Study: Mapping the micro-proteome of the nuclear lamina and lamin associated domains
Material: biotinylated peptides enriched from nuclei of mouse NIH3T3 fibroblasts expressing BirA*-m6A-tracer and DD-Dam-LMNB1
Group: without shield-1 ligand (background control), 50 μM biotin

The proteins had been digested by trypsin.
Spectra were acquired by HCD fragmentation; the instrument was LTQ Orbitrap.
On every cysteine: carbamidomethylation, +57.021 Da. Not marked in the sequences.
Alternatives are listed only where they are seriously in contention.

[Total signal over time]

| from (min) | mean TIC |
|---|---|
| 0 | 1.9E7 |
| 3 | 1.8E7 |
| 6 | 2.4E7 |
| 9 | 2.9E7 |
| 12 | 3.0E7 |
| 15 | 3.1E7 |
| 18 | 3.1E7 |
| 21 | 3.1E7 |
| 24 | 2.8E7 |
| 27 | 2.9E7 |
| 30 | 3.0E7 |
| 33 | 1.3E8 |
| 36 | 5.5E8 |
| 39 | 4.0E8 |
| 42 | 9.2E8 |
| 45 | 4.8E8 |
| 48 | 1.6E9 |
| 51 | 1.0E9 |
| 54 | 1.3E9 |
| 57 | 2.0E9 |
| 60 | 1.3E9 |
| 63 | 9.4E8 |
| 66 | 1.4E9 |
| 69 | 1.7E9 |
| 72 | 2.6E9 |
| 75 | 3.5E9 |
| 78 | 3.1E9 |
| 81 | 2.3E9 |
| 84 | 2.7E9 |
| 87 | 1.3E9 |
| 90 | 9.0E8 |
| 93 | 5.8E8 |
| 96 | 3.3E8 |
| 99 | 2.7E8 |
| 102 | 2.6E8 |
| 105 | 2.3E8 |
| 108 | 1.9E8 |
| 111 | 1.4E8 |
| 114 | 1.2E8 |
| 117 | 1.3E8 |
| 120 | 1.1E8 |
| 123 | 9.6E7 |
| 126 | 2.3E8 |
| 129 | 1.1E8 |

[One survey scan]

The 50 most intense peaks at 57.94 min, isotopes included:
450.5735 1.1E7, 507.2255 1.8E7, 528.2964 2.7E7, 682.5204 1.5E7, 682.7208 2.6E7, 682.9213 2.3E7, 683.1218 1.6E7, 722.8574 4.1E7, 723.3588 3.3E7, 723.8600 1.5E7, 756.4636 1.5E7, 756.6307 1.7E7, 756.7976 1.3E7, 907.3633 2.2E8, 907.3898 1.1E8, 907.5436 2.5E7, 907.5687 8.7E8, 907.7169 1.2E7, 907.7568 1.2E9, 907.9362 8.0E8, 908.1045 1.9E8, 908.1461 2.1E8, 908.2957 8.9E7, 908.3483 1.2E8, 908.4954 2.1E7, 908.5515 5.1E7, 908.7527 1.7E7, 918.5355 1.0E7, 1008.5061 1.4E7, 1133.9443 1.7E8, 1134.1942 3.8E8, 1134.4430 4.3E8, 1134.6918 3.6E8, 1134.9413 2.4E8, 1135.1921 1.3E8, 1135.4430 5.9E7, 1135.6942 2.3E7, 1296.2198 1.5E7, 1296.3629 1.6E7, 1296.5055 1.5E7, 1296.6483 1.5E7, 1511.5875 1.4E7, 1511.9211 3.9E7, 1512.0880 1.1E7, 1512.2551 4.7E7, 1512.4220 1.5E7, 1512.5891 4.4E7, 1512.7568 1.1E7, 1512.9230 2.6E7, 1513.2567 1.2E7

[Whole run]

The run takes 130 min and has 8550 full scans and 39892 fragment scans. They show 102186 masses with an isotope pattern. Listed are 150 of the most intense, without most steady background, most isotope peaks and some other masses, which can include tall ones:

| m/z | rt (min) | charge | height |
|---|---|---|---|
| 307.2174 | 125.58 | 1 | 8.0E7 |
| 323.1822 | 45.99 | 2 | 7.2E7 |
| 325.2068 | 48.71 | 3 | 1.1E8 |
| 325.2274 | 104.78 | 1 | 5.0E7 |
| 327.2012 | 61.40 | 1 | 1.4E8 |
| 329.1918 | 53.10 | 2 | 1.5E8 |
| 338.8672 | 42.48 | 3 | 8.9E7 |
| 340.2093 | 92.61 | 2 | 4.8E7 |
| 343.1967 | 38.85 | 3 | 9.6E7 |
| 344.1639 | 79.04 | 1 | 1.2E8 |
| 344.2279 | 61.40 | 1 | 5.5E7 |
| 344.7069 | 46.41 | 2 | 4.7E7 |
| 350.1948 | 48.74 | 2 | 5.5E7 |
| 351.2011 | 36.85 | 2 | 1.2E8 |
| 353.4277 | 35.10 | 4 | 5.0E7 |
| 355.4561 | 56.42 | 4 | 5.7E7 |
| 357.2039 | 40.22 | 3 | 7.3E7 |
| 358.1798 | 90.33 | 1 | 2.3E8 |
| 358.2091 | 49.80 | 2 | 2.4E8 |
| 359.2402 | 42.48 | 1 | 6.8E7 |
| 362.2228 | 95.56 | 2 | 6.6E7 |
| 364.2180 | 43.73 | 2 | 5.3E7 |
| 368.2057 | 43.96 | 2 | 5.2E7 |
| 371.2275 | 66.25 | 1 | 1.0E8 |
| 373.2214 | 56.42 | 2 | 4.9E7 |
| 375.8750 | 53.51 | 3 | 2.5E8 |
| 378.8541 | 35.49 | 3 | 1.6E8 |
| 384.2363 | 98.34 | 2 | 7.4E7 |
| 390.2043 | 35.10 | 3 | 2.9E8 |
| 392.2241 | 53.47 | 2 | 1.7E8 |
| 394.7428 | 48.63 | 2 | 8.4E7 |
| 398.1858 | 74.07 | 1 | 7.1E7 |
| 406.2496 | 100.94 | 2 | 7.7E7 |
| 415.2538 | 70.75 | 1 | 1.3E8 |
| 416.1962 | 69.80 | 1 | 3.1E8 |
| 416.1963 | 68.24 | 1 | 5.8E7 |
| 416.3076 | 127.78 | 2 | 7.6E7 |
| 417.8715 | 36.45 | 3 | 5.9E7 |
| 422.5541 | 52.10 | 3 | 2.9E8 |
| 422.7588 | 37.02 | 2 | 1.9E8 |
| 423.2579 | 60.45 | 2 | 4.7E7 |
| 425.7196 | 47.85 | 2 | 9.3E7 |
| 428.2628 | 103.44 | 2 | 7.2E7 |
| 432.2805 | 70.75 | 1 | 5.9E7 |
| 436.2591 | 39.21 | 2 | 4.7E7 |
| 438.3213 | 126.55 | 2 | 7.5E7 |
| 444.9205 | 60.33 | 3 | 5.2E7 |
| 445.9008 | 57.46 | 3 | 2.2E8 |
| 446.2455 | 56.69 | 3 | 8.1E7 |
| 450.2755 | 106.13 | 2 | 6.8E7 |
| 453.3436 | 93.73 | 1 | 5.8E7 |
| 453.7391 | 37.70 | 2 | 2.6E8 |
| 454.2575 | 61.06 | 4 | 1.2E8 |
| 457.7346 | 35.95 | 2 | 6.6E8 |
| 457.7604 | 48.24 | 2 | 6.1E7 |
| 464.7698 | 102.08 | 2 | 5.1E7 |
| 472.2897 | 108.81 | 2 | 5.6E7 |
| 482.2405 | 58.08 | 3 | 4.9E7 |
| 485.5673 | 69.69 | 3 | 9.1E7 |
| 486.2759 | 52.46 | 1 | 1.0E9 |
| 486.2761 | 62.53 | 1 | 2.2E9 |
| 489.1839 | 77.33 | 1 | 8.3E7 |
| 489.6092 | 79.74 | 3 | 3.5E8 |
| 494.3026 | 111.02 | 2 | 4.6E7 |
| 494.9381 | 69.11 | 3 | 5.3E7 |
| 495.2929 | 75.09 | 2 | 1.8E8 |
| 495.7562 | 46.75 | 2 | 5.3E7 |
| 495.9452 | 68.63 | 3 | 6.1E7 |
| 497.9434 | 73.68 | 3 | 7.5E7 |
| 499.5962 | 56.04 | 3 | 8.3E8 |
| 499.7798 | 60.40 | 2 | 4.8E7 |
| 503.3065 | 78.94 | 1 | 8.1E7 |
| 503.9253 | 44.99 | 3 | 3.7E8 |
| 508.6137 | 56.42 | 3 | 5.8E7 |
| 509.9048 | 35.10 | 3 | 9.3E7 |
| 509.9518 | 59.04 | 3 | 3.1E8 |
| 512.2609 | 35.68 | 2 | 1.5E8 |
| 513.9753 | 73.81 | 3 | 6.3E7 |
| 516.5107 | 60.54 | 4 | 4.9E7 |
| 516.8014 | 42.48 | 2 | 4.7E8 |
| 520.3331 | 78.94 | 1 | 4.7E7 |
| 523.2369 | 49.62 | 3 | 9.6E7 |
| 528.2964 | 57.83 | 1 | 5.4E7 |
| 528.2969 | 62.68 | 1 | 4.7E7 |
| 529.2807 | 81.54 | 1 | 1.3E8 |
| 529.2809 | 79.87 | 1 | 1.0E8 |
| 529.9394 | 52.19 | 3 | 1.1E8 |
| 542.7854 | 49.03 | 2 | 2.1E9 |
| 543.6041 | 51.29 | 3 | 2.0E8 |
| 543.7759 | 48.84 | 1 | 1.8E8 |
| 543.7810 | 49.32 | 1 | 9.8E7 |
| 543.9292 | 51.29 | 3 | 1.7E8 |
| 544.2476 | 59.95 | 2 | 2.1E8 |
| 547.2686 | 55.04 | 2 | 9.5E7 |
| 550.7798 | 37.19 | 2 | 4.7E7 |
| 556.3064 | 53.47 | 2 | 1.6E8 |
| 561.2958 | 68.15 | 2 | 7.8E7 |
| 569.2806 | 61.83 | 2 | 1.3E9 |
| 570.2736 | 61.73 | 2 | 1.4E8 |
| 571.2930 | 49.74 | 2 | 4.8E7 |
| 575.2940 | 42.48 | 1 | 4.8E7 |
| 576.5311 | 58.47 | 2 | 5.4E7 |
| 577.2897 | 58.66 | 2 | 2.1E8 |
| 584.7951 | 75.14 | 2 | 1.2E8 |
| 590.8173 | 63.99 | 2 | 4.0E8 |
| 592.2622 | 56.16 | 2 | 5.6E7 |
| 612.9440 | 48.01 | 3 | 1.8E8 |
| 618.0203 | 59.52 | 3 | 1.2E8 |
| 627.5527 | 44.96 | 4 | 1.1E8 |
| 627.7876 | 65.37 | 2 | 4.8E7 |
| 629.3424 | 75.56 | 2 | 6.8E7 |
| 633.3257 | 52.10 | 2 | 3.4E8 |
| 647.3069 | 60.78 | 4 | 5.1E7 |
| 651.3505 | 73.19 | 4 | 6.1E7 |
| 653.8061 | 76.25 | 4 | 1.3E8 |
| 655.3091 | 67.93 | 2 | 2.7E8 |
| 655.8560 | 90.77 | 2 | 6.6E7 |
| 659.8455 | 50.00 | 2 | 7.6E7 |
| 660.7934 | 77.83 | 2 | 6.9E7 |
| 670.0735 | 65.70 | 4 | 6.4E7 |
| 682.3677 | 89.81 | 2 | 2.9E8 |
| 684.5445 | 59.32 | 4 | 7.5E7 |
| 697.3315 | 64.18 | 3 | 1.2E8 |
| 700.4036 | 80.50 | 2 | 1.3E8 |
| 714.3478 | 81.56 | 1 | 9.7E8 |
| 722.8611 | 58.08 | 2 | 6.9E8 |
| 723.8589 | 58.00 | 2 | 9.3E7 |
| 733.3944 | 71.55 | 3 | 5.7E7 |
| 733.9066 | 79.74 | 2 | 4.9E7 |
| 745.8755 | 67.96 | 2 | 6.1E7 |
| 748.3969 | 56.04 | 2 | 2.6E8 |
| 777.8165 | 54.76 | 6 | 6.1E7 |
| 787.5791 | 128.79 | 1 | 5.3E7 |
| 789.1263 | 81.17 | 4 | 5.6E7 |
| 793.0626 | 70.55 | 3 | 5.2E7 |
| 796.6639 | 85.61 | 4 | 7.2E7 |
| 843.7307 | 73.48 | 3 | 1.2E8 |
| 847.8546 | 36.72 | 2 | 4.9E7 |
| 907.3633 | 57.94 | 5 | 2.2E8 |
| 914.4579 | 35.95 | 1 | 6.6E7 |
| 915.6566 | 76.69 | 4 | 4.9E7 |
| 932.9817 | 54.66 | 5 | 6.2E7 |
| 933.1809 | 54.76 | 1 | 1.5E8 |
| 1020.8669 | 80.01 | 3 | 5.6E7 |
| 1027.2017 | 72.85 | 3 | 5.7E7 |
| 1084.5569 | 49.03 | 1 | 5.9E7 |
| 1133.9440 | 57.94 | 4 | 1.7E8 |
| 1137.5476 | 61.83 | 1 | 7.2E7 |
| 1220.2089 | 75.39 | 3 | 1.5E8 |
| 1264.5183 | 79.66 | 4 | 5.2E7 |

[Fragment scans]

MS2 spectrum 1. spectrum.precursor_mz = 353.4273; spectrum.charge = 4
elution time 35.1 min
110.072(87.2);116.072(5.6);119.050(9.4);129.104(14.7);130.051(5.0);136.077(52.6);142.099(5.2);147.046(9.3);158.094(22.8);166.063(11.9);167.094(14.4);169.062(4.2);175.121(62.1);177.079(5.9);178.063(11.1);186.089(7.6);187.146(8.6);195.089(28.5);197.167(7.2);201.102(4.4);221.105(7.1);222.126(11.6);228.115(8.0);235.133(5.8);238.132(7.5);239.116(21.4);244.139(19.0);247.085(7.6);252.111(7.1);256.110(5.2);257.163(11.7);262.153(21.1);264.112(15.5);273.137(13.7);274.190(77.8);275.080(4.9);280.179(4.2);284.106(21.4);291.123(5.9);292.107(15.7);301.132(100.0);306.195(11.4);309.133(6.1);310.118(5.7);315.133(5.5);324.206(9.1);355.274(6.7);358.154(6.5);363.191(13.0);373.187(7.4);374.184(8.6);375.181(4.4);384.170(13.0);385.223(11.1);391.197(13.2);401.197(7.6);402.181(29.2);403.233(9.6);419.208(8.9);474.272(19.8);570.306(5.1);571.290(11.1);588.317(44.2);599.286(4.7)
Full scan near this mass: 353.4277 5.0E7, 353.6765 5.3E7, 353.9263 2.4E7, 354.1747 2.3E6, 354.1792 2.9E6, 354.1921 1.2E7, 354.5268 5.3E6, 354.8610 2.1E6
Putative peptide: YHTINGHNAEVR
Assignment confidence: secure, 99%
Alternatives: n/a
Protein: Heterogeneous nuclear ribonucleoproteins A2/B1 (Hnrnpa2b1, O88569)
Peak labels:
ion	m/z
b2	301.132
immonium H	110.072
y2	274.190
y1	175.121
immonium Y	136.077
y5	588.317
b3	402.181
internal GH	195.089
y1-NH3	158.094
internal HT	239.116
y4	474.272
internal GH-CO	167.094
a2	273.137
b3-H2O	384.170
y6 2+	363.191
y2-NH3	257.163
y3-H2O	385.223
y5-NH3	571.290
y3	403.233
a3	374.184
internal NA	186.089
internal HT-H2O	221.105
internal HN	252.111
internal NGH	309.133
internal NAE	315.133
y5-H2O	570.306

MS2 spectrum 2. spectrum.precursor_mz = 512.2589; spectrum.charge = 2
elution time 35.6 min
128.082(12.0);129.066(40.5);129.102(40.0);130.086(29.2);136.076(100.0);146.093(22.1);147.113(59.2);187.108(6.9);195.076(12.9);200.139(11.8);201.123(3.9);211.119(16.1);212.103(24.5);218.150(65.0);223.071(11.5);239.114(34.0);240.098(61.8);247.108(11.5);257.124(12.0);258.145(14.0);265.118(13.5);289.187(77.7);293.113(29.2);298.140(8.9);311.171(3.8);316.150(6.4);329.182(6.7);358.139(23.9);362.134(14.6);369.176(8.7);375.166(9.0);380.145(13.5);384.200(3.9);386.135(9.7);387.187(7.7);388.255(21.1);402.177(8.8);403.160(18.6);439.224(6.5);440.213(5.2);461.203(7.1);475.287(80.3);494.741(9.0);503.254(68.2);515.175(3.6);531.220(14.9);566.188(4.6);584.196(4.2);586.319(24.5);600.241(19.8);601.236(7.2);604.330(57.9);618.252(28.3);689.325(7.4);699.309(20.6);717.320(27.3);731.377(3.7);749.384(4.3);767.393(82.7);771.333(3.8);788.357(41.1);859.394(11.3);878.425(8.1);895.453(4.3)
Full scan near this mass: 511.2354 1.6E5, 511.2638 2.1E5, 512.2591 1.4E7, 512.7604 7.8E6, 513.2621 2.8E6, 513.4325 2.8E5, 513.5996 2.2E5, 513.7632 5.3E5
Putative peptide: QQYESVAAK
Assignment confidence: secure, 99%
Alternatives: n/a
Protein: Vimentin (Vim, P20152)
Peak labels:
ion	m/z
immonium Y	136.076
y7	767.393
y5	475.287
y3	289.187
precursor-H2O 2+	503.254
y2	218.150
b2-NH3	240.098
y1	147.113
y6	604.330
b7-H2O	788.357
y1-H2O	129.102
b2-H2O	239.114
y1-NH3	130.086
internal YE	293.113
b5-H2O	618.252
b6-H2O	717.320
y6-H2O	586.319
y4	388.255
b3-NH3	403.160
b4-H2O	531.220
internal YES-H2O	362.134
internal SVA	258.145
internal YE-CO	265.118
internal YES	380.145
b2	257.124
y2-H2O	200.139
b8-H2O	859.394
internal ESV-H2O	298.140
b3-H2O	402.177
y8-NH3	878.425
internal ESVA	387.187
internal SV	187.108
internal SVAA	329.182
y8-H2O 2+	439.224
internal ESV	316.150
y8	895.453
y7-H2O	749.384
y7 2+	384.200
y2-NH3	201.123

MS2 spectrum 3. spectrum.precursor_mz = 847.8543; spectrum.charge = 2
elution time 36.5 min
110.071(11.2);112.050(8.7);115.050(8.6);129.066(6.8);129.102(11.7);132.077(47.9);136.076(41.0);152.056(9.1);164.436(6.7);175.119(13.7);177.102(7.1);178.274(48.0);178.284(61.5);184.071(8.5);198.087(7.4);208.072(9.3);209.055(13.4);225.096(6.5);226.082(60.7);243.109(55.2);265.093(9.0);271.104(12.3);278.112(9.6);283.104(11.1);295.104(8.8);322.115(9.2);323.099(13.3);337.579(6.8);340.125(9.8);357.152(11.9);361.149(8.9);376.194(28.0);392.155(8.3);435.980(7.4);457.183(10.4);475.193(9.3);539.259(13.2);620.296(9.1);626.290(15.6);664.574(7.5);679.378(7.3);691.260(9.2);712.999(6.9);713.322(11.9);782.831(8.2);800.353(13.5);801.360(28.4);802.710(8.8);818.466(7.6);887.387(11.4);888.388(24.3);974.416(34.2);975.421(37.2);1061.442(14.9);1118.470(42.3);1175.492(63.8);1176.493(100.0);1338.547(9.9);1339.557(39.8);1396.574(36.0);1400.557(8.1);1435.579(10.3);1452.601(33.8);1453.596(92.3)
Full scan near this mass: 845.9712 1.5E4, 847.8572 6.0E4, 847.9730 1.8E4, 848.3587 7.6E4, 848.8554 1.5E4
Putative peptide: NQGGYGGSSSSSSYGSGR
Assignment confidence: secure, 99%
Alternatives: n/a
Protein: Heterogeneous nuclear ribonucleoprotein A1 (Hnrnpa1, P49312)
Peak labels:
ion	m/z
y13	1175.492
b2-NH3	226.082
b2	243.109
y12	1118.470
immonium Y	136.076
y10 13C	975.421
y10	974.416
y16	1452.601
y4	376.194
y6	626.290
y11	1061.442
y1	175.119
y8	800.353
y5	539.259
b4	357.152
y7	713.322
y9	887.387
b3-NH3	283.104
y16-NH3	1435.579
y14	1338.547
b4-NH3	340.125
internal GGY	278.112
b2-H2O	225.096

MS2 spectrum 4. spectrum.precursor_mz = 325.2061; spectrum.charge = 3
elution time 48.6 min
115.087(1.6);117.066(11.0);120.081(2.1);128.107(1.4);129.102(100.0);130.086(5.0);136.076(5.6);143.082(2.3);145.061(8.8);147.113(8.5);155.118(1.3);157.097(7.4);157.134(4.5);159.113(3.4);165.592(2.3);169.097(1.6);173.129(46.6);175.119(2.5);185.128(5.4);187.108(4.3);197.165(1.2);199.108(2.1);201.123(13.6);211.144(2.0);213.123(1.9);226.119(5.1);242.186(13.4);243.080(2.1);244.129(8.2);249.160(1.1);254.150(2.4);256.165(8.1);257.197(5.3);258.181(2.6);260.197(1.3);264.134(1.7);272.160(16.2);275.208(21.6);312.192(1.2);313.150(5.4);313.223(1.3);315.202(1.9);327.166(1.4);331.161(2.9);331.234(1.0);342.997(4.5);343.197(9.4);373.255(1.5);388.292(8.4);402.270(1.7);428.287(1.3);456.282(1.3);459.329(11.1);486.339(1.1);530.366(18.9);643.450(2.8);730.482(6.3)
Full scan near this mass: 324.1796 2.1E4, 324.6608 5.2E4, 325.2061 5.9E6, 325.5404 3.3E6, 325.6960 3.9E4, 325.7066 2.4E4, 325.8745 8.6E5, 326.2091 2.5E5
Putative peptide: SGVSLAALKK
Assignment confidence: secure, 99%
Alternatives: n/a
Protein: Histone H1.3 (H1-3, P43277) (or a close relative)
Peak labels:
ion	m/z
y1-H2O	129.102
y2	275.208
y5	530.366
internal SLA	272.160
y4	459.329
a2	117.066
internal SLAA	343.197
b2	145.061
y1	147.113
y3	388.292
b3	244.129
internal LAA	256.165
y7	730.482
b4-H2O	313.150
y2-H2O	257.197
b3-H2O	226.119
y1-NH3	130.086
b4	331.161
y6	643.450
y2-NH3	258.181
internal SLA-H2O	254.150
internal ALK	313.223

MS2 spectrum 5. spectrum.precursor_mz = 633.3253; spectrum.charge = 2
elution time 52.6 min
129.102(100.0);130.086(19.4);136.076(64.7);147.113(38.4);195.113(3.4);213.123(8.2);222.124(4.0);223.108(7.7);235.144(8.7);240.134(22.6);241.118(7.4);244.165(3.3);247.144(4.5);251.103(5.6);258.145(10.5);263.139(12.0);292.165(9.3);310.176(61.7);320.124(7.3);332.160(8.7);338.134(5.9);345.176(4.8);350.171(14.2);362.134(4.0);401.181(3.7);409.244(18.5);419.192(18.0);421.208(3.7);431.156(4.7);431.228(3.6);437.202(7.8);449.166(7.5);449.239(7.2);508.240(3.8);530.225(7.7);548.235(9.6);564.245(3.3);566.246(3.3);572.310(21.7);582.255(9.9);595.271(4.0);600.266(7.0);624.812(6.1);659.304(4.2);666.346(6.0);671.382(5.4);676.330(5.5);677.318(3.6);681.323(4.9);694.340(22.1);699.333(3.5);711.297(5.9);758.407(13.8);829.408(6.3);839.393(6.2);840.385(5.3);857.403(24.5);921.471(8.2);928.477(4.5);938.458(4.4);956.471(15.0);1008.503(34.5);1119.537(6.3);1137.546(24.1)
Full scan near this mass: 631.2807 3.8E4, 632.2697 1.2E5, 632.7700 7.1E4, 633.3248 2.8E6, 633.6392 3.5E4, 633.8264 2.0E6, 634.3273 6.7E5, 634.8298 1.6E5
Putative peptide: KESYSVYVYK
Assignment confidence: secure, 99%
Alternatives: n/a
Protein: Histone H2B type 1-C/E/G (H2bc4, Q6ZWY9) (or a close relative)
Peak labels:
ion	m/z
y1-H2O	129.102
immonium Y	136.076
y2	310.176
y1	147.113
y8	1008.503
b7	857.403
y9	1137.546
b2-H2O	240.134
b6	694.340
y4	572.310
y1-NH3	130.086
y3	409.244
b8	956.471
internal YSV	350.171
y6	758.407
internal VY	263.139
b2	258.145
y2-H2O	292.165
internal YSV-H2O	332.160
internal VY-CO	235.144
y7	921.471
internal SYSV	437.202
internal SY-CO	223.108
b2-NH3	241.118
internal SYS-H2O	320.124
internal SVYV	449.239
a7	829.408
b9	1119.537
b7-H2O	839.393
precursor-NH3 2+	624.812
a6	666.346
internal SYS	338.134
internal SY	251.103
b6-H2O	676.330
y5	671.382
b3	345.176
a8	928.477
b8-H2O	938.458
b5	595.271
b4	508.240
b6-NH3	677.318

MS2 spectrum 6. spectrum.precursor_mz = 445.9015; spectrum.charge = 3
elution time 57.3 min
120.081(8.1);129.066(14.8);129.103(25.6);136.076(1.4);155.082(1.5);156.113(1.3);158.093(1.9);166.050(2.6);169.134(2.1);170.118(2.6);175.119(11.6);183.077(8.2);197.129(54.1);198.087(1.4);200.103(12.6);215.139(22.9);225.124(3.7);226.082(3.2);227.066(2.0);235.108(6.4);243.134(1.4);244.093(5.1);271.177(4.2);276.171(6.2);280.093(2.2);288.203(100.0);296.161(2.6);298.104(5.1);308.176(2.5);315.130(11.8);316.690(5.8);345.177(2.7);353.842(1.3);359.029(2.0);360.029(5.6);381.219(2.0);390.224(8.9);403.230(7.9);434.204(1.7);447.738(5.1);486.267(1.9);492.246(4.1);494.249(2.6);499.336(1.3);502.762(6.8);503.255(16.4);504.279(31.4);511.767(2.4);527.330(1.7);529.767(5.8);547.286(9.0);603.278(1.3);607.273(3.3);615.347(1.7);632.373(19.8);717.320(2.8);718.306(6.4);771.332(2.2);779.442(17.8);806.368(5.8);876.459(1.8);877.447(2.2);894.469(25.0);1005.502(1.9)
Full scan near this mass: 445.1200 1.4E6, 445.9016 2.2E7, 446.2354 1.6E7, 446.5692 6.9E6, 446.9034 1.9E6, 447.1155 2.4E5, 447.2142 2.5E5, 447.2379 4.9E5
Putative peptide: EIAQDFKTDLR
Assignment confidence: secure, 99%
Alternatives: n/a
Protein: Histone H3.2 (H3c2, P84228) (or a close relative)
Peak labels:
ion	m/z
y2	288.203
y4	504.279
y7	894.469
a2	215.139
y5	632.373
y6	779.442
y8-NH3 2+	503.255
internal AQ	200.103
internal AQD	315.130
y1	175.119
y9 2+	547.286
y6 2+	390.224
immonium F	120.081
y3	403.230
y8-H2O 2+	502.762
internal FK	276.171
y5 2+	316.690
y7 2+	447.738
internal QD	244.093
y2-NH3	271.177
internal DFKT	492.246
b2-H2O	225.124
internal KTD	345.177
b3-H2O	296.161
y5-NH3 2+	308.176
y8 2+	511.767
y7-NH3	877.447
y6-H2O 2+	381.219
y8-NH3	1005.502
y1-NH3	158.093
y4-H2O	486.267
y7-H2O	876.459
y5-NH3	615.347
b2	243.134

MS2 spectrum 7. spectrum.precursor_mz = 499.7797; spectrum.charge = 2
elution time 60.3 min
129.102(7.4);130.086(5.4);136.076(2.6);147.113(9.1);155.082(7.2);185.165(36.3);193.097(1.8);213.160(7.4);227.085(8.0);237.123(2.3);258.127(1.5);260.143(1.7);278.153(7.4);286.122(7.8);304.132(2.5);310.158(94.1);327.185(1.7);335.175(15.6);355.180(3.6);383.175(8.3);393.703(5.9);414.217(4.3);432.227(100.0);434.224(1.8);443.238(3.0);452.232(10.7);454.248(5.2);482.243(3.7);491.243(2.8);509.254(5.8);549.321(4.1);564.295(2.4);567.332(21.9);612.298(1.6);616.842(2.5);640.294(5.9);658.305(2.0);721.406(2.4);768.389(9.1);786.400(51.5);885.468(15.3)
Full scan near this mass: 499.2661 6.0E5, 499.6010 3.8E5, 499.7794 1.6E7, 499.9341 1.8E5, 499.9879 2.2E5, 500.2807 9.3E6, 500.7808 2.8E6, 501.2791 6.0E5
Putative peptide: IVK[Biotin]PGMK
Assignment confidence: probable, 90%
Alternatives: n/a
Protein: Nucleoprotein TPR (Tpr, F6ZDS4)
Peak labels:
ion	m/z
y4	432.227
y5	786.400
a2	185.165
b3	567.332
y3	335.175
y6	885.468
internal K[Biotin]P	452.232
y1	147.113
internal PGM	286.122
y1-H2O	129.102
b2	213.160
y2	278.153
internal PG	155.082
y5 2+	393.703
internal K[Biotin]PGM	640.294
internal K[Biotin]PG	509.254
y1-NH3	130.086
internal VK[Biotin]	454.248
y4-H2O	414.217
b3-H2O	549.321
y6 2+	443.238
b5	721.406
y2-H2O	260.143

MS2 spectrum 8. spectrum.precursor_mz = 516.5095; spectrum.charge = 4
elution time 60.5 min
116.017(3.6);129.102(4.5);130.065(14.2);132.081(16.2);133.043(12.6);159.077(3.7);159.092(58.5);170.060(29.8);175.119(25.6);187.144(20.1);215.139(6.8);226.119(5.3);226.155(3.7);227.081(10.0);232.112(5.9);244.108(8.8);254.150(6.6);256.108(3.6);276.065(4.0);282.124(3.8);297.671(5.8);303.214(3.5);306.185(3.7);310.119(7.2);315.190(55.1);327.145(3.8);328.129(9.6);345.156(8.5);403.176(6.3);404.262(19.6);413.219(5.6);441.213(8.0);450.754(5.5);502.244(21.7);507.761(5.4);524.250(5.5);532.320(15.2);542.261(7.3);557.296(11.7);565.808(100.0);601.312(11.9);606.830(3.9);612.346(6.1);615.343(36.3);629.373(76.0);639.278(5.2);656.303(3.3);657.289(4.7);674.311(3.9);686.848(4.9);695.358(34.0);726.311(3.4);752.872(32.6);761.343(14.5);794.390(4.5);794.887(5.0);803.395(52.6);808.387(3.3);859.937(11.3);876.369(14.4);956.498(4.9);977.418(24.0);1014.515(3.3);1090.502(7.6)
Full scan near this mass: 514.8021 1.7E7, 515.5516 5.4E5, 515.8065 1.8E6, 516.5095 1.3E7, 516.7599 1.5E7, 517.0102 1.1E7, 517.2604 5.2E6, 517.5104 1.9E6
Putative peptide: WGTLTDCVVMRDPQTKR
Assignment confidence: secure, 99%
Alternatives: n/a
Protein: Heterogeneous nuclear ribonucleoprotein A3 (Hnrnpa3, Q8BG05)
Peak labels:
ion	m/z
y9 2+	565.808
y5	629.373
immonium W	159.092
y5 2+	315.190
y13 2+	803.395
y10 2+	615.343
y11 2+	695.358
y12 2+	752.872
y1	175.119
internal VMRD	502.244
internal TL-CO	187.144
y3	404.262
y4	532.320
immonium C(cam)	133.043
y9-NH3 2+	557.296
y14 2+	859.937
b2	244.108
b3	345.156
internal TL	215.139
internal MRD	403.176
y5-NH3	612.346
y7 2+	450.754
y8-NH3 2+	507.761
internal PQ	226.119
y13-NH3 2+	794.887
y11-NH3 2+	686.848
y13-H2O 2+	794.390
internal DC	276.065
b6	674.311
y10-NH3 2+	606.830
b3-H2O	327.145
internal GT	159.077
y5-H2O 2+	306.185
y2	303.214
b6-H2O	656.303
y8-NH3	1014.515

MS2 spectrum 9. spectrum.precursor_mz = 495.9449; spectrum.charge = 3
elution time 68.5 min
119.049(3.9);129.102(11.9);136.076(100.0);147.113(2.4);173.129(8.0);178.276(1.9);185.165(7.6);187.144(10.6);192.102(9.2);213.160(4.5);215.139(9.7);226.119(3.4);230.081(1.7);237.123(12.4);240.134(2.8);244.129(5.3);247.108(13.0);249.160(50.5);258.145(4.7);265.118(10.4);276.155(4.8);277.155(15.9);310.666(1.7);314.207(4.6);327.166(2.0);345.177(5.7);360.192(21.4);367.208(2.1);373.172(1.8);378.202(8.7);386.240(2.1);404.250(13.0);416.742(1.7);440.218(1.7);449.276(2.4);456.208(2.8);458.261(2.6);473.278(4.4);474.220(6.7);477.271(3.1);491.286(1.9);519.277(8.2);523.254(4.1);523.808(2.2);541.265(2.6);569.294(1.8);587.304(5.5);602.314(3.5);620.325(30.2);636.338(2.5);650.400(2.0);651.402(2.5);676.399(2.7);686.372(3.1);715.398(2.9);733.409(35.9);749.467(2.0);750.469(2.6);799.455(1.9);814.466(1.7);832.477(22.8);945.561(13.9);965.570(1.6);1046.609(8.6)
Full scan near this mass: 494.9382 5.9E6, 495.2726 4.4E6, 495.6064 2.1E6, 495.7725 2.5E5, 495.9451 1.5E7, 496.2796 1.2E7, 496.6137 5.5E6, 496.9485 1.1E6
Putative peptide: YLYTLVITDKEK
Assignment confidence: secure, 99%
Alternatives: n/a
Protein: Large ribosomal subunit protein eL38 (Rpl38, Q9JJI8)
Peak labels:
ion	m/z
immonium Y	136.076
a2	249.160
y6	733.409
y5	620.325
y7	832.477
internal LYT-H2O	360.192
b2	277.155
y8	945.561
internal YT-H2O	247.108
y3	404.250
internal YT-CO	237.123
y1-H2O	129.102
internal TL-CO	187.144
internal YT	265.118
internal TL	215.139
internal LYT	378.202
y9	1046.609
y4	519.277
internal LV-CO	185.165
internal TDKE	474.220
internal TDK	345.177
internal DK	244.129
y2	276.155
y2-H2O	258.145
internal TLV	314.207
internal LV	213.160
b4-H2O	523.254
y5-H2O	602.314
internal YTLV	477.271
y6-H2O	715.398
internal ITDK	458.261
b4	541.265
b5-H2O	636.338
y1	147.113
y9 2+	523.808
y3-H2O	386.240
y6 2+	367.208
internal TDK-H2O	327.166
internal LYTL	491.286
internal DKE	373.172
y7-H2O	814.466
b3	440.218
y5 2+	310.666
y7 2+	416.742

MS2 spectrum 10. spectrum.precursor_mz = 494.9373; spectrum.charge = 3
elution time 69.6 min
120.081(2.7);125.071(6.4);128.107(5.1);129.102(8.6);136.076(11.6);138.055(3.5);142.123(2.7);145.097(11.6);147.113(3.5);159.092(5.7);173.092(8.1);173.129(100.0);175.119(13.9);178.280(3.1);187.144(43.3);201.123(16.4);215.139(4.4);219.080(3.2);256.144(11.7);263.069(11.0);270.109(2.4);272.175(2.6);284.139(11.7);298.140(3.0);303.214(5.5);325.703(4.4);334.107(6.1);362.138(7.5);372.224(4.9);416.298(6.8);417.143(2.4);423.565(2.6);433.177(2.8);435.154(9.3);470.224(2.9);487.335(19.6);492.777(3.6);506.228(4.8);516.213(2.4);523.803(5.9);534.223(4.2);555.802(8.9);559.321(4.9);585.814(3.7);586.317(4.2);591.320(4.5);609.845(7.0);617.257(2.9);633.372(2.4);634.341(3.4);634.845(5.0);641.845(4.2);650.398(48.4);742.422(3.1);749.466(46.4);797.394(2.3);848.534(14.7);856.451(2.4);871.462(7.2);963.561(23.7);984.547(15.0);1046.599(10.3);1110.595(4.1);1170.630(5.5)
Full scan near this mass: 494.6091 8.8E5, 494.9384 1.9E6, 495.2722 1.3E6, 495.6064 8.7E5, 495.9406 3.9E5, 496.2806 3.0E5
Putative peptide: TVTAM[Oxidation]DVVYALKR
Assignment confidence: secure, 99%
Alternatives: n/a
Protein: Histone H4 (H4c1, P62806)
Peak labels:
ion	m/z
a2	173.129
y5	650.398
y6	749.466
y8	963.561
y4	487.335
b2	201.123
y7	848.534
y1	175.119
immonium Y	136.076
internal TA-CO	145.097
internal M[Oxidation]D	263.069
y9-CH4SO	1046.599
internal TAM[Oxidation]D	435.154
y9 2+	555.802
internal TA	173.092
internal M[Oxidation]DV	362.138
y11-CH4SO 2+	609.845
y3	416.298
internal AM[Oxidation]D	334.107
y9-CH4SO 2+	523.803
y2	303.214
y10-CH4SO 2+	559.321
y10 2+	591.320
y5 2+	325.703
y11 2+	641.845
y9	1110.595
internal AM[Oxidation]	219.080
b6-H2O	617.257
internal AM[Oxidation]DV	433.177
y5-NH3	633.372

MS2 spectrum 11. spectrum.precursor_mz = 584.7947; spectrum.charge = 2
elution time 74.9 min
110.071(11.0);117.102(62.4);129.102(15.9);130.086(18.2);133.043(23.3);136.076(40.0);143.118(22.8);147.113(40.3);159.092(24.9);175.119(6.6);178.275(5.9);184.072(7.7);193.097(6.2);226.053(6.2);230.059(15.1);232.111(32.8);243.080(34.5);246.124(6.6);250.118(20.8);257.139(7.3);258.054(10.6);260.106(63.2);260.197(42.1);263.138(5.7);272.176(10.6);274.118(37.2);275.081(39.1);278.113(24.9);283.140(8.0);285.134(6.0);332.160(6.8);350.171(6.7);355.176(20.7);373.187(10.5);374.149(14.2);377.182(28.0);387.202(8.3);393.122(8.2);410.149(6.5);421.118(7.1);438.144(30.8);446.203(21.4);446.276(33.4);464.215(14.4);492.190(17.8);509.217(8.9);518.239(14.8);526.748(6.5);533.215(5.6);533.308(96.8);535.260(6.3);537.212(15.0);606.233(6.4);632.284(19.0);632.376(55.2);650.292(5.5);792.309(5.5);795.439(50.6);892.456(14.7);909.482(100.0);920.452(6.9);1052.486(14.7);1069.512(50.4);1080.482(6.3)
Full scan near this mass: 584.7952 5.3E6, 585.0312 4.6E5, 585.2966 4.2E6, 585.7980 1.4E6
Putative peptide: VCNYVSWIK
Assignment confidence: secure, 99%
Alternatives: n/a
Protein: Serine protease 1 (PRSS1, P00760, Bos taurus), a common contaminant
Peak labels:
ion	m/z
y7	909.482
y4	533.308
b2	260.106
y5	632.376
y6	795.439
y8	1069.512
y2	260.197
y1	147.113
immonium Y	136.076
internal CN	275.081
internal SW	274.118
y3	446.276
a2	232.111
internal CNY	438.144
internal NYV	377.182
internal NY	278.113
immonium W	159.092
immonium C(cam)	133.043
internal NY-CO	250.118
internal VSW-H2O	355.176
y1-NH3	130.086
y1-H2O	129.102
b4	537.212
y8-NH3	1052.486
y7-NH3	892.456
internal NYVS	464.215
b3	374.149
internal VSW	373.187
a4	509.217
internal SWI	387.202
internal YVS-H2O	332.160
internal YVS	350.171
internal SW-CO	246.124
y8-NH3 2+	526.748
y8 2+	535.260
internal YV	263.138

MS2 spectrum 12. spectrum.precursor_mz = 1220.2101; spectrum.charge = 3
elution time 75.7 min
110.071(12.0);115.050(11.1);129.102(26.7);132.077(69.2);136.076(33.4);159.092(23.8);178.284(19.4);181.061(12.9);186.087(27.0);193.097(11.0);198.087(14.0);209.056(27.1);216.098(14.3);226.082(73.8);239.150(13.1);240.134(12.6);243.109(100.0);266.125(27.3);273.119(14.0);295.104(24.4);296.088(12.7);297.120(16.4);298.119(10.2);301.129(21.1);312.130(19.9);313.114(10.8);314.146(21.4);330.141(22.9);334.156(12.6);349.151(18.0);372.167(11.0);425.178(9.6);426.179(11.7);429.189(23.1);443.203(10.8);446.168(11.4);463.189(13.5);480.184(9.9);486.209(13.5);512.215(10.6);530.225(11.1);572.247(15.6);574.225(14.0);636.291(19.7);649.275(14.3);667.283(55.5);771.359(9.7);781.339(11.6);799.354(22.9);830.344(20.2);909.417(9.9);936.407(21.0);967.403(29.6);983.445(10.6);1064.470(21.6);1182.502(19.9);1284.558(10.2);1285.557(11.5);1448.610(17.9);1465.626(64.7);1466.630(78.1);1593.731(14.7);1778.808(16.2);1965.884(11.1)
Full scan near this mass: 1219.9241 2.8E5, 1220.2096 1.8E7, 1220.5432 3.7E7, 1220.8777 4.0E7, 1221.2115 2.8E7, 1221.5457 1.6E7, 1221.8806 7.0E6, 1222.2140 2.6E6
Putative peptide: NQSQGYNQWQQGQFWGQKPWSQHYHQGYY
Assignment confidence: probable, 90%
Alternatives: n/a
Protein: Heterogeneous nuclear ribonucleoprotein U (Hnrnpu, Q8VEK3)
Peak labels:
ion	m/z
b2	243.109
y11 13C	1466.630
b2-NH3	226.082
y11	1465.626
y5	667.283
immonium Y	136.076
y7	967.403
immonium W	159.092
internal NQW	429.189
b3	330.141
internal PWSQHY	799.354
internal QQG	314.146
y6	830.344
y9	1182.502
b3-H2O	312.130
internal PWSQH	636.291
internal QGY	349.151
y11-NH3	1448.610
y14	1778.808
y12	1593.731
internal SQG	273.119
internal YHQG	486.209
immonium H	110.071
y4	530.225
internal WGQ	372.167
internal QWQ	443.203
b3-NH3	313.114
y4-H2O	512.215

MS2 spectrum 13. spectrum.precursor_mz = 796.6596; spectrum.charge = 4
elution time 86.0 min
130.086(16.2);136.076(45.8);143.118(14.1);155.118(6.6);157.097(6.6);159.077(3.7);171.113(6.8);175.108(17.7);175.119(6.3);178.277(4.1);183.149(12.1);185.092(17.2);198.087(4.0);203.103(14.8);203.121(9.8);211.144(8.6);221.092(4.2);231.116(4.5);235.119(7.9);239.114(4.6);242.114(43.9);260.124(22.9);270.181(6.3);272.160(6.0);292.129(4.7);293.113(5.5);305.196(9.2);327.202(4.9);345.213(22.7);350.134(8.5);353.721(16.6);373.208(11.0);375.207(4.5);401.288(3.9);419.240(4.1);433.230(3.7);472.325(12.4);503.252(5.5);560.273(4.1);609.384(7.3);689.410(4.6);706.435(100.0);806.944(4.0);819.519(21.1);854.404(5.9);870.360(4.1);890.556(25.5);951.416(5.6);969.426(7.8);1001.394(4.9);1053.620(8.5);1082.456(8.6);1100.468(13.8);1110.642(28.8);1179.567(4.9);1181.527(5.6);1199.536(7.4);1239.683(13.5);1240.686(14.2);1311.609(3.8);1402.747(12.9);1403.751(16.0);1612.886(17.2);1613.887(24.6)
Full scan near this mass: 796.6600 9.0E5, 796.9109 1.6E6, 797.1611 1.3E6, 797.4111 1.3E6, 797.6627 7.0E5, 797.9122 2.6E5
Putative peptide: TTGIVMDSGDGVTHTVPIYEGYALPHAILR
Assignment confidence: secure, 99%
Alternatives: n/a
Protein: Actin, cytoplasmic 2 (Actg1, P63260) (or a close relative)
Peak labels:
ion	m/z
y6	706.435
immonium Y	136.076
b3-H2O	242.114
y10	1110.642
y8	890.556
y14 13C	1613.887
b3	260.124
a4	345.213
y7	819.519
a2	175.108
y14	1612.886
b2-H2O	185.092
y6 2+	353.721
y12 13C	1403.751
b2	203.103
y11 13C	1240.686
internal GI-CO	143.118
y11	1239.683
y12	1402.747
y4	472.325
internal PI-CO	183.149
b4	373.208
internal VM-CO	203.121
y5 2+	305.196
internal PI	211.144
internal YEG	350.134
y9	1053.620
internal PH	235.119
y5	609.384
internal GI	171.113
internal GV	157.097
y1	175.119
internal GIV	270.181
internal TGI	272.160
internal PIYE	503.252
internal YE	293.113
internal GYA	292.129
internal TH	239.114
y6-NH3	689.410
internal VM	231.116
internal GY	221.092
internal ALPH	419.240
internal PIYEG	560.273
y14 2+	806.944
y3	401.288
internal TG	159.077

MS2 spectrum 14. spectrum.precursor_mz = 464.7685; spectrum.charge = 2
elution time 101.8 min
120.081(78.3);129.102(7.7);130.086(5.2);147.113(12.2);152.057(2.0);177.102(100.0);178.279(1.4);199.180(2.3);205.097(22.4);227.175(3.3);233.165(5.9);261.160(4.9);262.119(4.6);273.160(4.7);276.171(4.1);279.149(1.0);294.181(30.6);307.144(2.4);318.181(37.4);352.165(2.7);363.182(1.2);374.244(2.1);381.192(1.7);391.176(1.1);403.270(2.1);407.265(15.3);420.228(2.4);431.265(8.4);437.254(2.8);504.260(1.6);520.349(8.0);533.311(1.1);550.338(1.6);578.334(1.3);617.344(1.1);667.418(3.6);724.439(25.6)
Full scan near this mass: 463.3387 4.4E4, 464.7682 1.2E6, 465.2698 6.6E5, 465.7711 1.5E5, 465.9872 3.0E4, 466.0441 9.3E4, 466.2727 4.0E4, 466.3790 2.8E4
Putative peptide: GFGFILFK
Assignment confidence: secure, 99%
Alternatives: n/a
Protein: Heterogeneous nuclear ribonucleoprotein A/B (Hnrnpab, Q99020)
Peak labels:
ion	m/z
a2	177.102
immonium F	120.081
internal GFI	318.181
y2	294.181
y6	724.439
b2	205.097
y3	407.265
y1	147.113
internal GFIL	431.265
y4	520.349
y1-H2O	129.102
internal FI-CO	233.165
y1-NH3	130.086
internal FI	261.160
b3	262.119
y2-H2O	276.171
y5	667.418
internal IL	227.175
internal FGF	352.165
internal IL-CO	199.180
internal FIL	374.244
b5-H2O	504.260
b4-H2O	391.176
b6-H2O	617.344

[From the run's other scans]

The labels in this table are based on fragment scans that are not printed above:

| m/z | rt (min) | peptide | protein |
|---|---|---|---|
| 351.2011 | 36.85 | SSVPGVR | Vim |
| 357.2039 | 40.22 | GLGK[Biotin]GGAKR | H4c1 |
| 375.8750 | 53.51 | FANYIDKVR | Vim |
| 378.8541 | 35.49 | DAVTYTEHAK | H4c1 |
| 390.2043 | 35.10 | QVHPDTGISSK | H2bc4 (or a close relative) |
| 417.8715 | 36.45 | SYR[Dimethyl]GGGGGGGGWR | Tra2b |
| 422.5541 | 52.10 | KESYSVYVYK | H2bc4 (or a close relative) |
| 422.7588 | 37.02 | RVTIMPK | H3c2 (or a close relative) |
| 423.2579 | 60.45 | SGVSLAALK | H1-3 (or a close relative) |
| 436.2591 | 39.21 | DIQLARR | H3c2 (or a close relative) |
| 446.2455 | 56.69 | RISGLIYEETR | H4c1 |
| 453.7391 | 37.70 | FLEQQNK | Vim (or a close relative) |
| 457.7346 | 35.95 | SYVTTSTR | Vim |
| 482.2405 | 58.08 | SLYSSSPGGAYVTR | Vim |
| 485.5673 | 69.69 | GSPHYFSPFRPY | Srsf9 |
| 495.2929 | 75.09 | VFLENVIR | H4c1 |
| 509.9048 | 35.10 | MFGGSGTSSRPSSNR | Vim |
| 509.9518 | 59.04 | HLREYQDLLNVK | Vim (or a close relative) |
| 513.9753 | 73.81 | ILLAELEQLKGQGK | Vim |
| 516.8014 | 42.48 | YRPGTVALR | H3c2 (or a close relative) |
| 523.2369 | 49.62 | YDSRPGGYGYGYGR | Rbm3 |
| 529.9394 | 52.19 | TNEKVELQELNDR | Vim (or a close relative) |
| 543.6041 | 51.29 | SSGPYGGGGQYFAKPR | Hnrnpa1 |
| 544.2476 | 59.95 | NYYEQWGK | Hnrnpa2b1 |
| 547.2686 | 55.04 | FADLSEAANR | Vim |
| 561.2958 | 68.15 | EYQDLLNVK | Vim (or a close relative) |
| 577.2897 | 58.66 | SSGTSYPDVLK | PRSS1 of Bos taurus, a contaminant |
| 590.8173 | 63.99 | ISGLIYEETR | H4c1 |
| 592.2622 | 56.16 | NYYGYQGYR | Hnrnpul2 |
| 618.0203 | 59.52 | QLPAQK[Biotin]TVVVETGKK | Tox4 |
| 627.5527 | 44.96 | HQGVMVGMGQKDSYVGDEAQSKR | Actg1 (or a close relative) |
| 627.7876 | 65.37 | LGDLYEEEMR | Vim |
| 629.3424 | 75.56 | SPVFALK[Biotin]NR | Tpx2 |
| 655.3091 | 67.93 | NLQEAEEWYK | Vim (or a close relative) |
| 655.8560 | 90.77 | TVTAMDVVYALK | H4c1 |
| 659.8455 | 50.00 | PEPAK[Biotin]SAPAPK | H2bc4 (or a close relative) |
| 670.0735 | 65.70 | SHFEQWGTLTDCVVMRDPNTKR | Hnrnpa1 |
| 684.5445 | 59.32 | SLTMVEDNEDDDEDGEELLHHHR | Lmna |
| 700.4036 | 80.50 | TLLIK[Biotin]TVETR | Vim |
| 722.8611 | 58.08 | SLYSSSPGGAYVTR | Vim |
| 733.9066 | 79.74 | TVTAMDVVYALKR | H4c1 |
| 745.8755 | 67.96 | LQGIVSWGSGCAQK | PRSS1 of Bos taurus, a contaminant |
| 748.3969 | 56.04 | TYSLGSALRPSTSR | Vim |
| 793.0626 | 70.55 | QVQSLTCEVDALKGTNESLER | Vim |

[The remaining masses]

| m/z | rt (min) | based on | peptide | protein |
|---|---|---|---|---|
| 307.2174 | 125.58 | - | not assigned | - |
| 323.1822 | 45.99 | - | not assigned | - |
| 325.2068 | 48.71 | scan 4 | SGVSLAALKK | H1-3 (or a close relative) |
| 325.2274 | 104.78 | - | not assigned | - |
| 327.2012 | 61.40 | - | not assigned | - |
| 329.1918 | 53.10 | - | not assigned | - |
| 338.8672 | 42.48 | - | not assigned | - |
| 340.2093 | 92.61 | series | probably a PEG-type polymer or detergent, one of a series with steps of C2H4O | - |
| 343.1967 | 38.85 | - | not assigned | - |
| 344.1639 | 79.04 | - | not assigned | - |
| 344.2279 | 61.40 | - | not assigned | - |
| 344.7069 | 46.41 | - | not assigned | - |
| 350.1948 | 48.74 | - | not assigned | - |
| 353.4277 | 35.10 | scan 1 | YHTINGHNAEVR | Hnrnpa2b1 |
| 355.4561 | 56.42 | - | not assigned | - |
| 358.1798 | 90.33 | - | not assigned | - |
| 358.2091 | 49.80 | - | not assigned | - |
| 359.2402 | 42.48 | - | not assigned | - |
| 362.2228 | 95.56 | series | probably a PEG-type polymer or detergent, one of a series with steps of C2H4O | - |
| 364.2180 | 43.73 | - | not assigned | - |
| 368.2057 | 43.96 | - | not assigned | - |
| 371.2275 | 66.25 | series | probably a PEG-type polymer or detergent, one of a series with steps of C2H4O | - |
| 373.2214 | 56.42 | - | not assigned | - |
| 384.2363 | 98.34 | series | probably a PEG-type polymer or detergent, one of a series with steps of C2H4O | - |
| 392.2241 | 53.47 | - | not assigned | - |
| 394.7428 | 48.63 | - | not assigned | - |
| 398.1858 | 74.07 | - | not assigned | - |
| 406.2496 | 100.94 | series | probably a PEG-type polymer or detergent, one of a series with steps of C2H4O | - |
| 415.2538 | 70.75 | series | probably a PEG-type polymer or detergent, one of a series with steps of C2H4O | - |
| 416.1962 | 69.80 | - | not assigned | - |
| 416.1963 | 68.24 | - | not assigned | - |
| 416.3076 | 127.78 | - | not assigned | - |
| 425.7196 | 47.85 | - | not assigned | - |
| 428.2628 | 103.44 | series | probably a PEG-type polymer or detergent, one of a series with steps of C2H4O | - |
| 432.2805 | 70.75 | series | probably a PEG-type polymer or detergent, one of a series with steps of C2H4O | - |
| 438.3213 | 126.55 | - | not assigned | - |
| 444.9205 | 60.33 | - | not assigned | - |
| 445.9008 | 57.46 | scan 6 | EIAQDFKTDLR | H3c2 (or a close relative) |
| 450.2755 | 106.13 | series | probably a PEG-type polymer or detergent, one of a series with steps of C2H4O | - |
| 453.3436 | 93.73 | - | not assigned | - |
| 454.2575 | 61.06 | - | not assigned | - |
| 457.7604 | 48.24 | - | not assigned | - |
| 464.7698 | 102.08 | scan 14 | GFGFILFK | Hnrnpab |
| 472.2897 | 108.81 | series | probably a PEG-type polymer or detergent, one of a series with steps of C2H4O | - |
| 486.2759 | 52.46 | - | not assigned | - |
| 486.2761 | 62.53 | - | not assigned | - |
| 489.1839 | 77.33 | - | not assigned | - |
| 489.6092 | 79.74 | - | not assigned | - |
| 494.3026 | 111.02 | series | probably a PEG-type polymer or detergent, one of a series with steps of C2H4O | - |
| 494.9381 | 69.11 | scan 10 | TVTAM[Oxidation]DVVYALKR | H4c1 |
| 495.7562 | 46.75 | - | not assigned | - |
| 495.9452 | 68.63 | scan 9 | YLYTLVITDKEK | Rpl38 |
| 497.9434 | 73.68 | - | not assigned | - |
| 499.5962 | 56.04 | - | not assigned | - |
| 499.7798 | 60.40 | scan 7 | IVK[Biotin]PGMK | Tpr |
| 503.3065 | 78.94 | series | probably a PEG-type polymer or detergent, one of a series with steps of C2H4O | - |
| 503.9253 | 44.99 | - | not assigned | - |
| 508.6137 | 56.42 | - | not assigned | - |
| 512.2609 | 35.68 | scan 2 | QQYESVAAK | Vim |
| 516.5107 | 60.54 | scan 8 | WGTLTDCVVMRDPQTKR | Hnrnpa3 |
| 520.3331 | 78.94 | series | probably a PEG-type polymer or detergent, one of a series with steps of C2H4O | - |
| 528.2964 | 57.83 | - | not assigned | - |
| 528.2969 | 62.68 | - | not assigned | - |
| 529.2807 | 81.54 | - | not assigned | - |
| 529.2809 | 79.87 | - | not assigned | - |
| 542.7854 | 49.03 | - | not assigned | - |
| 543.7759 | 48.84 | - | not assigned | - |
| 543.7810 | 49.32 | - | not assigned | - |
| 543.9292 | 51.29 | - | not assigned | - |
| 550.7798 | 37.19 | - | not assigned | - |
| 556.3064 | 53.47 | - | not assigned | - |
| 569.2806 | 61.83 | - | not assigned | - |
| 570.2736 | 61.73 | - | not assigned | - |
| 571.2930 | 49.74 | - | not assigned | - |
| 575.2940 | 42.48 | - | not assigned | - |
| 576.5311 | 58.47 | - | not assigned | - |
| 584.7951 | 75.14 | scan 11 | VCNYVSWIK | PRSS1 of Bos taurus, a contaminant |
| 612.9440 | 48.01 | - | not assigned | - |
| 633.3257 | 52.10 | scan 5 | KESYSVYVYK | H2bc4 (or a close relative) |
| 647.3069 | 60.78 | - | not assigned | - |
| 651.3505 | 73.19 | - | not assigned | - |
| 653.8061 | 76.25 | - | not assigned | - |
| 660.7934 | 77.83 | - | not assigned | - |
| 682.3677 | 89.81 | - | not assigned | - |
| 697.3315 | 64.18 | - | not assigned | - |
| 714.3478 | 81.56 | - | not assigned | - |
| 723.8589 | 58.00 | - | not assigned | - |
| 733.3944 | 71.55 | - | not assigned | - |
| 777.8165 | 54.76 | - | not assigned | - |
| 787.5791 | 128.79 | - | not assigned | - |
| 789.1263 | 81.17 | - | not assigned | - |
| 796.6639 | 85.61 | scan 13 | TTGIVMDSGDGVTHTVPIYEGYALPHAILR | Actg1 (or a close relative) |
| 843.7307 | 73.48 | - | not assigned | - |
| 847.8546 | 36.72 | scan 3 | NQGGYGGSSSSSSYGSGR | Hnrnpa1 |
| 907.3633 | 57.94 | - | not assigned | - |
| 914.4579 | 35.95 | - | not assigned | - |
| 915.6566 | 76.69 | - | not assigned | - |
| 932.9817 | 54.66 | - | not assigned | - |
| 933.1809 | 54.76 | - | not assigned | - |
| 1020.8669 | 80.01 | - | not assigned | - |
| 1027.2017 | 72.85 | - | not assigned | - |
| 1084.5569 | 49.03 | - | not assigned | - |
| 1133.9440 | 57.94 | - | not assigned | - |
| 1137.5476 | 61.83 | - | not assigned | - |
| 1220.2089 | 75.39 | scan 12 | NQSQGYNQWQQGQFWGQKPWSQHYHQGYY | Hnrnpu |
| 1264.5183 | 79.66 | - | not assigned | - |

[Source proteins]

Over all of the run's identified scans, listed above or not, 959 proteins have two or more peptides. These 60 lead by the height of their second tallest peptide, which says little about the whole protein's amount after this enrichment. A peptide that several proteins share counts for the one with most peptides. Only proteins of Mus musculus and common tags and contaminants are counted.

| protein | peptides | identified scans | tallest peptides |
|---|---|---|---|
| Vimentin (Vim, P20152) | 76 | 290 | 6.9E8 6.6E8 3.1E8 |
| Histone H3.2 (H3c2, P84228) (or a close relative) | 12 | 46 | 1.6E9 5.6E8 2.2E8 |
| Histone H2B type 1-C/E/G (H2bc4, Q6ZWY9) (or a close relative) | 22 | 98 | 4.2E8 3.4E8 3.2E8 |
| Actin, cytoplasmic 2 (Actg1, P63260) | 45 | 286 | 3.0E8 2.1E8 1.1E8 |
| Histone H2A type 1-B (H2ac4, C0HKE1) (or a close relative) | 14 | 137 | 1.1E9 1.9E8 1.6E8 |
| Histone H4 (H4c1, P62806) | 32 | 133 | 4.0E8 1.8E8 1.6E8 |
| Serine protease 1 (PRSS1, P00760, Bos taurus), a common contaminant | 20 | 47 | 2.1E8 1.3E8 1.2E8 |
| Heterogeneous nuclear ribonucleoproteins A2/B1 (Hnrnpa2b1, O88569) | 59 | 131 | 2.1E8 7.4E7 4.4E7 |
| Heterogeneous nuclear ribonucleoprotein A1 (Hnrnpa1, P49312) | 31 | 76 | 2.0E8 6.4E7 4.9E7 |
| Heterogeneous nuclear ribonucleoprotein A3 (Hnrnpa3, Q8BG05) | 30 | 65 | 5.2E7 4.9E7 2.5E7 |
| Histone H1.3 (H1-3, P43277) | 19 | 32 | 1.1E8 4.7E7 2.6E7 |
| Large ribosomal subunit protein eL38 (Rpl38, Q9JJI8) | 5 | 11 | 6.1E7 3.9E7 6.9E5 |
| Prelamin-A/C (Lmna, P48678) | 71 | 128 | 7.5E7 2.6E7 2.2E7 |
| Heterogeneous nuclear ribonucleoprotein A/B (Hnrnpab, Q99020) | 23 | 48 | 5.1E7 2.5E7 1.4E7 |
| Heterogeneous nuclear ribonucleoprotein H (Hnrnph1, O35737) | 22 | 56 | 4.3E7 2.4E7 2.1E7 |
| Heterogeneous nuclear ribonucleoprotein U (Hnrnpu, Q8VEK3) | 46 | 146 | 1.7E8 2.3E7 2.1E7 |
| Fibronectin (Fn1, P11276) | 63 | 96 | 2.3E7 2.2E7 1.8E7 |
| Nucleolin (Ncl, P09405) | 42 | 63 | 2.4E7 2.0E7 1.5E7 |
| Nucleophosmin (Npm1, Q61937) | 31 | 85 | 1.9E7 1.9E7 1.8E7 |
| Splicing factor, proline- and glutamine-rich (Sfpq, Q8VIJ6) | 29 | 40 | 3.1E7 1.8E7 1.3E7 |
| Probable ATP-dependent RNA helicase DDX5 (Ddx5, Q61656) | 37 | 56 | 1.9E7 1.7E7 1.4E7 |
| RNA-binding protein 3 (Rbm3, O89086) | 12 | 25 | 9.6E7 1.6E7 1.0E7 |
| Pre-mRNA-processing factor 40 homolog A (Prpf40a, Q9R1C7) | 19 | 25 | 2.6E7 1.4E7 2.3E6 |
| Heterogeneous nuclear ribonucleoprotein A0 (Hnrnpa0, Q9CX86) | 11 | 19 | 2.1E7 1.4E7 5.7E6 |
| Serine/arginine-rich splicing factor 7 (Srsf7, Q8BL97) | 11 | 16 | 1.8E7 1.4E7 3.9E6 |
| Enhancer of rudimentary homolog (Erh, P84089) | 6 | 16 | 3.0E7 1.4E7 3.6E6 |
| Histone H1.1 (H1-1, P43275) | 8 | 14 | 2.9E7 1.4E7 4.4E6 |
| Histone H2A type 2-A (Hist2h2aa1, Q6GSS7) (or a close relative) | 2 | 11 | 2.2E7 1.4E7 |
| Non-POU domain-containing octamer-binding protein (Nono, Q99K48) | 24 | 44 | 3.0E7 1.3E7 6.0E6 |
| Heterogeneous nuclear ribonucleoproteins C1/C2 (Hnrnpc, Q9Z204) | 17 | 27 | 2.0E7 1.3E7 1.1E7 |
| Serine/arginine-rich splicing factor 3 (Srsf3, P84104) | 5 | 19 | 4.1E7 1.3E7 4.3E6 |
| Alpha-actinin-1 (Actn1, Q7TPR4) | 29 | 52 | 1.6E7 1.2E7 1.1E7 |
| Heterogeneous nuclear ribonucleoprotein U-like protein 2 (Hnrnpul2, Q00PI9) | 25 | 37 | 5.6E7 1.2E7 6.2E6 |
| Tropomyosin alpha-1 chain (Tpm1, P58771) | 21 | 33 | 3.5E7 1.2E7 8.3E6 |
| Targeting protein for Xklp2 (Tpx2, A2APB8) | 17 | 23 | 6.8E7 1.2E7 2.1E6 |
| Small nuclear ribonucleoprotein-associated protein B (Snrpb, P27048) (or a close relative) | 7 | 13 | 1.3E7 1.2E7 2.8E6 |
| Plectin (Plec, Q9QXS1) | 213 | 279 | 1.4E7 1.1E7 1.1E7 |
| Myb-binding protein 1A (Mybbp1a, Q7TPV4) | 47 | 74 | 1.2E7 1.1E7 1.0E7 |
| Serine/arginine-rich splicing factor 1 (Srsf1, Q6PDM2) | 18 | 35 | 1.2E7 1.1E7 8.5E6 |
| Heterogeneous nuclear ribonucleoprotein F (Hnrnpf, Q9Z2X1) | 16 | 33 | 2.0E7 1.1E7 1.0E7 |
| TAR DNA-binding protein 43 (Tardbp, Q921F2) | 11 | 20 | 1.8E7 1.0E7 6.6E6 |
| Heterogeneous nuclear ribonucleoprotein H2 (Hnrnph2, P70333) | 8 | 18 | 1.9E7 9.9E6 7.7E6 |
| Splicing factor 3B subunit 3 (Sf3b3, Q921M3) | 32 | 41 | 1.0E7 9.6E6 9.0E6 |
| Spliceosome RNA helicase Ddx39b (Ddx39b, Q9Z1N5) | 23 | 37 | 1.5E7 9.5E6 7.7E6 |
| Barrier-to-autointegration factor (Banf1, O54962) | 17 | 27 | 2.3E7 9.3E6 7.4E6 |
| Pre-mRNA-processing-splicing factor 8 (Prpf8, Q99PV0) | 66 | 93 | 2.5E7 9.2E6 6.7E6 |
| Thyroid hormone receptor-associated protein 3 (Thrap3, Q569Z6) | 16 | 22 | 1.5E7 9.2E6 2.9E6 |
| ATP-dependent RNA helicase A (Dhx9, O70133) | 41 | 66 | 1.3E7 9.1E6 8.7E6 |
| Polypyrimidine tract-binding protein 1 (Ptbp1, P17225) | 16 | 35 | 1.1E7 9.1E6 2.7E6 |
| Large ribosomal subunit protein eL32 (Rpl32, P62911) | 5 | 7 | 1.0E7 9.1E6 2.4E6 |
| ATP-dependent RNA helicase DDX3X (Ddx3x, Q62167) | 23 | 40 | 1.1E7 9.0E6 7.8E6 |
| Bifunctional ligase/repressor BirA (birA, P06709, Escherichia coli), a common contaminant | 6 | 13 | 2.0E7 8.8E6 2.3E5 |
| Small ribosomal subunit protein eS7 (Rps7, P62082) | 9 | 11 | 1.0E7 8.8E6 8.0E5 |
| Heterogeneous nuclear ribonucleoprotein M (Hnrnpm, Q9D0E1) | 34 | 49 | 1.0E7 8.6E6 7.2E6 |
| Regulator of chromosome condensation (Rcc1, Q8VE37) | 8 | 19 | 1.5E7 8.5E6 2.3E6 |
| Nucleolar RNA helicase 2 (Ddx21, Q9JIK5) | 43 | 63 | 4.3E7 8.4E6 5.1E6 |
| ADP/ATP translocase 2 (Slc25a5, P51881) | 20 | 27 | 1.6E7 8.2E6 4.1E6 |
| Nucleolar protein 58 (Nop58, Q6DFW4) | 19 | 26 | 1.8E7 8.0E6 6.0E6 |
| Heterogeneous nuclear ribonucleoprotein D0 (Hnrnpd, Q60668) | 15 | 22 | 1.4E7 8.0E6 7.8E6 |
| GTP-binding nuclear protein Ran (Ran, P62827) | 10 | 14 | 1.4E7 8.0E6 4.2E6 |